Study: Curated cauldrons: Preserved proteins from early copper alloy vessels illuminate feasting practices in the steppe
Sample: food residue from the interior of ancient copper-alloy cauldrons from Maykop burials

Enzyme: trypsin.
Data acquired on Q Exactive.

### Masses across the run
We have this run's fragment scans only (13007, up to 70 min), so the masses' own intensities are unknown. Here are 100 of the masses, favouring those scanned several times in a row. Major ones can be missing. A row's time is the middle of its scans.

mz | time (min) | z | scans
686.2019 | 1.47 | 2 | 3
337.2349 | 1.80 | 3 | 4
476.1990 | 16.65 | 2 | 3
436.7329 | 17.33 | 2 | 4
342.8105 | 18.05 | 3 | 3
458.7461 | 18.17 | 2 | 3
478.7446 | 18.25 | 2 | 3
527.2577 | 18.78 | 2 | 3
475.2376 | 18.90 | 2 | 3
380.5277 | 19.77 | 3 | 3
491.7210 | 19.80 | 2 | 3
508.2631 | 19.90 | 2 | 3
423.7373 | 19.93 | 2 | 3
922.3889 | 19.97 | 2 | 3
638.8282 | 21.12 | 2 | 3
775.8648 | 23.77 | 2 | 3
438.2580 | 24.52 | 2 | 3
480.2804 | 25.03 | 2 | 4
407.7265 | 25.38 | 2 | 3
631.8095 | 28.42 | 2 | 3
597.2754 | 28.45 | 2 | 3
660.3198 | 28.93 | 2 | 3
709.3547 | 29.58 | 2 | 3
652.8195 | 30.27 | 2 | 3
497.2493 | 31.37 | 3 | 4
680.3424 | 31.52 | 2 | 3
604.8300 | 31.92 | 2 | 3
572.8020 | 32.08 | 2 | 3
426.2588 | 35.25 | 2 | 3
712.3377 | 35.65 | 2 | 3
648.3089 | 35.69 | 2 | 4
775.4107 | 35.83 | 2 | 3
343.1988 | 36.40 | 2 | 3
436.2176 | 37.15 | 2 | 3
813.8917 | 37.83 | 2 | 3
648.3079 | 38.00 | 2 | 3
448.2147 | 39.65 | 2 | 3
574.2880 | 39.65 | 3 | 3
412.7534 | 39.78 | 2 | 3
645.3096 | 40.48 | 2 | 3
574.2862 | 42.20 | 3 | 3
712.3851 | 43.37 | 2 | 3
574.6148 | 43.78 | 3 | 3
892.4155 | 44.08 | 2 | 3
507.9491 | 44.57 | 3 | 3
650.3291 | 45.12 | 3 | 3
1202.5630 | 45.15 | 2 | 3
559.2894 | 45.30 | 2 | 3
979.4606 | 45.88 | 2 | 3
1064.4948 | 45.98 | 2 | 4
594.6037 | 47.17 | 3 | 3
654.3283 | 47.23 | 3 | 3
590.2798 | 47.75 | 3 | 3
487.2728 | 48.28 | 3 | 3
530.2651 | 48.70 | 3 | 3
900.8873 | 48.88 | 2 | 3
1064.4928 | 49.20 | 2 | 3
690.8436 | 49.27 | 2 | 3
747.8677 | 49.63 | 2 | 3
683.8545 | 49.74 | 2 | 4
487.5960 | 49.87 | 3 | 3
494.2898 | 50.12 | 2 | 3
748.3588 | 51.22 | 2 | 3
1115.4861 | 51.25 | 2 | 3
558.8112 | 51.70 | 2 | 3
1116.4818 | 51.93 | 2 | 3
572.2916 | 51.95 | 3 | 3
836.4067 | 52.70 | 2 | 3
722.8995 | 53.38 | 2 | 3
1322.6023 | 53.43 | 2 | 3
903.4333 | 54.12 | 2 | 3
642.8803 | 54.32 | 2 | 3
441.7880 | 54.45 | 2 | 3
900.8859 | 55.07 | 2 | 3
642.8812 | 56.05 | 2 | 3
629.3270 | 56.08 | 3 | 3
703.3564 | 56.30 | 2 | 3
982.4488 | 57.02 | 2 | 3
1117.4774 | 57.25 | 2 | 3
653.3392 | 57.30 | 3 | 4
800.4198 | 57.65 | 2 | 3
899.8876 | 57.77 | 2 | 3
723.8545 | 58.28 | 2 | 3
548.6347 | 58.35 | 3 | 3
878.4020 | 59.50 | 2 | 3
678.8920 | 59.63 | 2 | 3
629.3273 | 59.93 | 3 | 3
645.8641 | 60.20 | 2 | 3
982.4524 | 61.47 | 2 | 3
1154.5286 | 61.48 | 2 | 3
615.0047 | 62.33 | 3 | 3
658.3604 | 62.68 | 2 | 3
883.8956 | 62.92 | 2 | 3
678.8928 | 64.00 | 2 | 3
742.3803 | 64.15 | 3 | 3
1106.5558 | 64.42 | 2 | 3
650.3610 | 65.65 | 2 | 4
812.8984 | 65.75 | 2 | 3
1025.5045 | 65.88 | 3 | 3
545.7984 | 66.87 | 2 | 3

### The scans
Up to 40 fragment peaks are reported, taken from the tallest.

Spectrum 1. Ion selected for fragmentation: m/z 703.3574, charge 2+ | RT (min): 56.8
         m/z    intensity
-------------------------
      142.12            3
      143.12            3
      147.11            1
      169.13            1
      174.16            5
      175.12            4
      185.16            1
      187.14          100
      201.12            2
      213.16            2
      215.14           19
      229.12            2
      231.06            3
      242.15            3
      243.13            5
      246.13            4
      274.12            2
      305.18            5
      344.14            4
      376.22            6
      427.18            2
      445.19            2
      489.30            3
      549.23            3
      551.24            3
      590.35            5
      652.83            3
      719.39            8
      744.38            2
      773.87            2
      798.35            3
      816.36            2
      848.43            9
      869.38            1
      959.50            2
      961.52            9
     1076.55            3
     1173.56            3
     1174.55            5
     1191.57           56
Sequence: TIDDLEETLASAK
Reliability: confident
From: Tropomyosin alpha-4 chain (JEQ12_009056, A0A6P3E0T4)
Interpreted peaks: 147.11: y1 | 187.14: a2 | 201.12: y2-NH3 | 215.14: b2 | 229.12: internal ID | 231.06: internal DD | 243.13: internal LE | 305.18: y3 | 344.14: internal IDD | 376.22: y4 | 427.18: b4-H2O | 445.19: b4 | 489.30: y5 | 590.35: y6 | 652.83: y12 2+ | 719.39: y7 | 798.35: b7-H2O | 816.36: b7 | 848.43: y8 | 961.52: y9 | 1076.55: y10 | 1173.56: y11-H2O | 1174.55: y11-NH3 | 1191.57: y11

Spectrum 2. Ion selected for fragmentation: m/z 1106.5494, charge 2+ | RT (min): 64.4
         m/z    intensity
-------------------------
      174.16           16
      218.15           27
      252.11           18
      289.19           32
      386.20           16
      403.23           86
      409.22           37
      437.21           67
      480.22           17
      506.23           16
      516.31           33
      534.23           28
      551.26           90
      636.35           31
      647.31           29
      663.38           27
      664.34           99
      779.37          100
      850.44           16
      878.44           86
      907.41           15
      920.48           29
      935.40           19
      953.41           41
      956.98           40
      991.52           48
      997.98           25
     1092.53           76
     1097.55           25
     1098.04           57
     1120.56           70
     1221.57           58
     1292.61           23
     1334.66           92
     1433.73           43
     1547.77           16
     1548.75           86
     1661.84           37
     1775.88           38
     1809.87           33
Sequence: LGEHNIDVLEGN[+0.9840]EQFINAAK
Reliability: confident
From: Trypsin (P00761, Sus scrofa), a common contaminant
Interpreted peaks: 218.15: y2 | 252.11: internal HN | 289.19: y3 | 386.20: y4-NH3 | 403.23: y4 | 409.22: a4 | 437.21: b4 | 480.22: internal HNID | 516.31: y5 | 534.23: b5-NH3 | 551.26: b5 | 636.35: a6 | 647.31: b6-NH3 | 663.38: y6 | 664.34: b6 | 779.37: b7 | 850.44: a8 | 878.44: b8 | 920.48: y8 | 956.98: y17 2+ | 991.52: b9 | 997.98: b18 2+ | 1092.53: y10 | 1097.55: precursor-H2O 2+ | 1098.04: precursor-NH3 2+ | 1120.56: b10 | 1221.57: y11 | 1292.61: b12 | 1334.66: y12 | 1433.73: y13 | 1548.75: y14 | 1661.84: y15 | 1775.88: y16 | 1809.87: b16

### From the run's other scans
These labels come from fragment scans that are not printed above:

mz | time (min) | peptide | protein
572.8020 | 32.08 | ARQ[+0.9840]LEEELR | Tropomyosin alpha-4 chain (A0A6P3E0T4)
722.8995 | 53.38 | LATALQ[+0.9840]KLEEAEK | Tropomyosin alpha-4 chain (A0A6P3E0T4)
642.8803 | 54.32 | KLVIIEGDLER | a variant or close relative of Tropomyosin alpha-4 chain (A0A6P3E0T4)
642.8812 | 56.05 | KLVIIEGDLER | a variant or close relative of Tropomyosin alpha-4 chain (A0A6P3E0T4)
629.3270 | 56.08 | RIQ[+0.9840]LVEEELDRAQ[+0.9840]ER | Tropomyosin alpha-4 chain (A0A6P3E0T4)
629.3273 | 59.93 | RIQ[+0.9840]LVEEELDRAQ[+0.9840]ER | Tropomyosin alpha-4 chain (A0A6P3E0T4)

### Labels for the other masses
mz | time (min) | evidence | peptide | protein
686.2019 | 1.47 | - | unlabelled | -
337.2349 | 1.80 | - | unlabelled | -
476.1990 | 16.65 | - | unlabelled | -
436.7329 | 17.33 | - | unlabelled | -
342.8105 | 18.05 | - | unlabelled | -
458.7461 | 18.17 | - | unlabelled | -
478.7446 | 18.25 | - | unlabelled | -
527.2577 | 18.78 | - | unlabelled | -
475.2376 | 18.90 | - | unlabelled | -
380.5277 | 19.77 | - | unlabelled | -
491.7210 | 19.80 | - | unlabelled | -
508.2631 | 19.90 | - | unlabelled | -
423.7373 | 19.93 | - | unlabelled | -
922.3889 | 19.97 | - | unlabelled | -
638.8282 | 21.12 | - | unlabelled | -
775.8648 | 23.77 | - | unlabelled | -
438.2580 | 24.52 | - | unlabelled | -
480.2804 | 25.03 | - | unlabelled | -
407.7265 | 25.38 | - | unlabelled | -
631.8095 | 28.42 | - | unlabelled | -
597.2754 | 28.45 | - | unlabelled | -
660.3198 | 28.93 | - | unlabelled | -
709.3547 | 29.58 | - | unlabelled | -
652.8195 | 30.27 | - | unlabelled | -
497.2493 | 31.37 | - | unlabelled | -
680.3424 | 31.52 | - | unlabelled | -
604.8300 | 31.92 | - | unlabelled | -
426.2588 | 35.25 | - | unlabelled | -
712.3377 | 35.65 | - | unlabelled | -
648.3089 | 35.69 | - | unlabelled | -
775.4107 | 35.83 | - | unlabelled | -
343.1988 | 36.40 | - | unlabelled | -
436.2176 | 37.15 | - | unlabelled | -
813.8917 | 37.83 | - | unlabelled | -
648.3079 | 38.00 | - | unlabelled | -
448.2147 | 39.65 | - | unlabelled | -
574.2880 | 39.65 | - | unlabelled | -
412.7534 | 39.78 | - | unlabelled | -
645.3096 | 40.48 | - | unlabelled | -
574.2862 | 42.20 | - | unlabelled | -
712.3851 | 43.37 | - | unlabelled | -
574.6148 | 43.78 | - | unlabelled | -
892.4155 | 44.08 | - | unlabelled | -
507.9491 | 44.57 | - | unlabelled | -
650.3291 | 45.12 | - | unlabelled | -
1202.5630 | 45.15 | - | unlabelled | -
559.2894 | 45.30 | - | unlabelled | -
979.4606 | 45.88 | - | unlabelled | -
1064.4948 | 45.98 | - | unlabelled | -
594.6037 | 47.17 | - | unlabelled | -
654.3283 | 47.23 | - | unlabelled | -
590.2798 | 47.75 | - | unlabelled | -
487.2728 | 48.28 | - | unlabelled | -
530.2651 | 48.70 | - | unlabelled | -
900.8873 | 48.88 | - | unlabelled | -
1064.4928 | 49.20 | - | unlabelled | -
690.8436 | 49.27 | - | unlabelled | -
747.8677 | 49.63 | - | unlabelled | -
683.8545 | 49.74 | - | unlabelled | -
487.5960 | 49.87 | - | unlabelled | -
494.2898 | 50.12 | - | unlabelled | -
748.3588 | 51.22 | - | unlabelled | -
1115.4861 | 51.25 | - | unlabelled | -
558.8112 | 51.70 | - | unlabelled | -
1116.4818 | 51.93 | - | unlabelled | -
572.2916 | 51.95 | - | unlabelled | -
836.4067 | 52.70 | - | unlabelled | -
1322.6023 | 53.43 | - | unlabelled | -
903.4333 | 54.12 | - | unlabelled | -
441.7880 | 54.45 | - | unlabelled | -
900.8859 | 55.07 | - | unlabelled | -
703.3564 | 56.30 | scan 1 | TIDDLEETLASAK | Tropomyosin alpha-4 chain (A0A6P3E0T4)
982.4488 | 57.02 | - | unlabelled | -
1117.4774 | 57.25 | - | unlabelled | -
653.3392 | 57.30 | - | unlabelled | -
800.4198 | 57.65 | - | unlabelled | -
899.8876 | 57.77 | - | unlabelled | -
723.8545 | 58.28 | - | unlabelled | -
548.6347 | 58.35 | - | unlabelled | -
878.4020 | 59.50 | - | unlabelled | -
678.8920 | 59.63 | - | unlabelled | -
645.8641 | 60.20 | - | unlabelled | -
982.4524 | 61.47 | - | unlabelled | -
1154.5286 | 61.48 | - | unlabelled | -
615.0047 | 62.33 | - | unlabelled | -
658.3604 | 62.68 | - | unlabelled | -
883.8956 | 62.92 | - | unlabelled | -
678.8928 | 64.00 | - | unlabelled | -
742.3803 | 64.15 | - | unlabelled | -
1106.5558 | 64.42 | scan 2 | LGEHNIDVLEGN[+0.9840]EQFINAAK | Trypsin (P00761) of Sus scrofa, a contaminant
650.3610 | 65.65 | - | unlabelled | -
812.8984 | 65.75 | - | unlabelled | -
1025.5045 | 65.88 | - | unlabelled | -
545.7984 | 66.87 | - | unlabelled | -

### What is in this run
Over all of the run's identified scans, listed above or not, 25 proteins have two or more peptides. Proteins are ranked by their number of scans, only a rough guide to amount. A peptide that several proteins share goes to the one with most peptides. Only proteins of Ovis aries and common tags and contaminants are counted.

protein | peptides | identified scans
Tropomyosin alpha-4 chain (JEQ12_009056, A0A6P3E0T4) | 47 | 293
Trypsin (P00761, Sus scrofa), a common contaminant | 16 | 80
Albumin (ALB, P02769, Bos taurus), a common contaminant | 13 | 22
Uncharacterized protein (MYH1, A0AC11C1S8) | 9 | 19
Hemoglobin subunit alpha (HBA, P01966, Bos taurus), a common contaminant | 9 | 17
Keratin, type I cytoskeletal 10 (KRT10, P13645, Homo sapiens), a common contaminant | 12 | 15
Keratin, type II cytoskeletal 1 (KRT1, P04264, Homo sapiens), a common contaminant | 10 | 10
Hemoglobin subunit beta (HBB, P02075) | 6 | 9
Tropomyosin 2 (TPM2, A0AC11B041) | 4 | 9
Myoglobin (MB, P02190) | 2 | 7
Keratin, type I cytoskeletal 9 (KRT9, P35527, Homo sapiens), a common contaminant | 5 | 5
Albumin (ALB, P14639) | 3 | 5
Hemoglobin subunit beta (HBB, P02070, Bos taurus), a common contaminant | 3 | 5
Keratin, type I cytoskeletal 14 (KRT14, P02533, Homo sapiens), a common contaminant | 2 | 5
Desmin (DES, A0AC11BPC1) | 3 | 3
Tropomyosin alpha-1 chain (JEQ12_018195, A0A6P3TI22) | 3 | 3
Myosin light chain kinase, smooth muscle (MYLK, O02827) | 2 | 3
Troponin T3, fast skeletal type (TNNT3, A0AC11B8U0) | 2 | 3
Troponin C, skeletal muscle (JEQ12_004693, A0A6P7ELI4) | 2 | 3
Alpha-S1-casein (CSN1S1, P04653) | 2 | 2
Keratin, type II cytoskeletal 5 (KRT5, P13647, Homo sapiens), a common contaminant | 2 | 2
Myosin-11 (JEQ12_012369, A0A6P7DER3) | 2 | 2
Collagen alpha-1(I) chain (JEQ12_002924, A0A835ZZ30) | 2 | 2
Collagen type I alpha 2 chain (COL1A2, A0AC11C1N4) | 2 | 2
Creatine kinase, M-type (CKM, A0AC11B360) | 2 | 2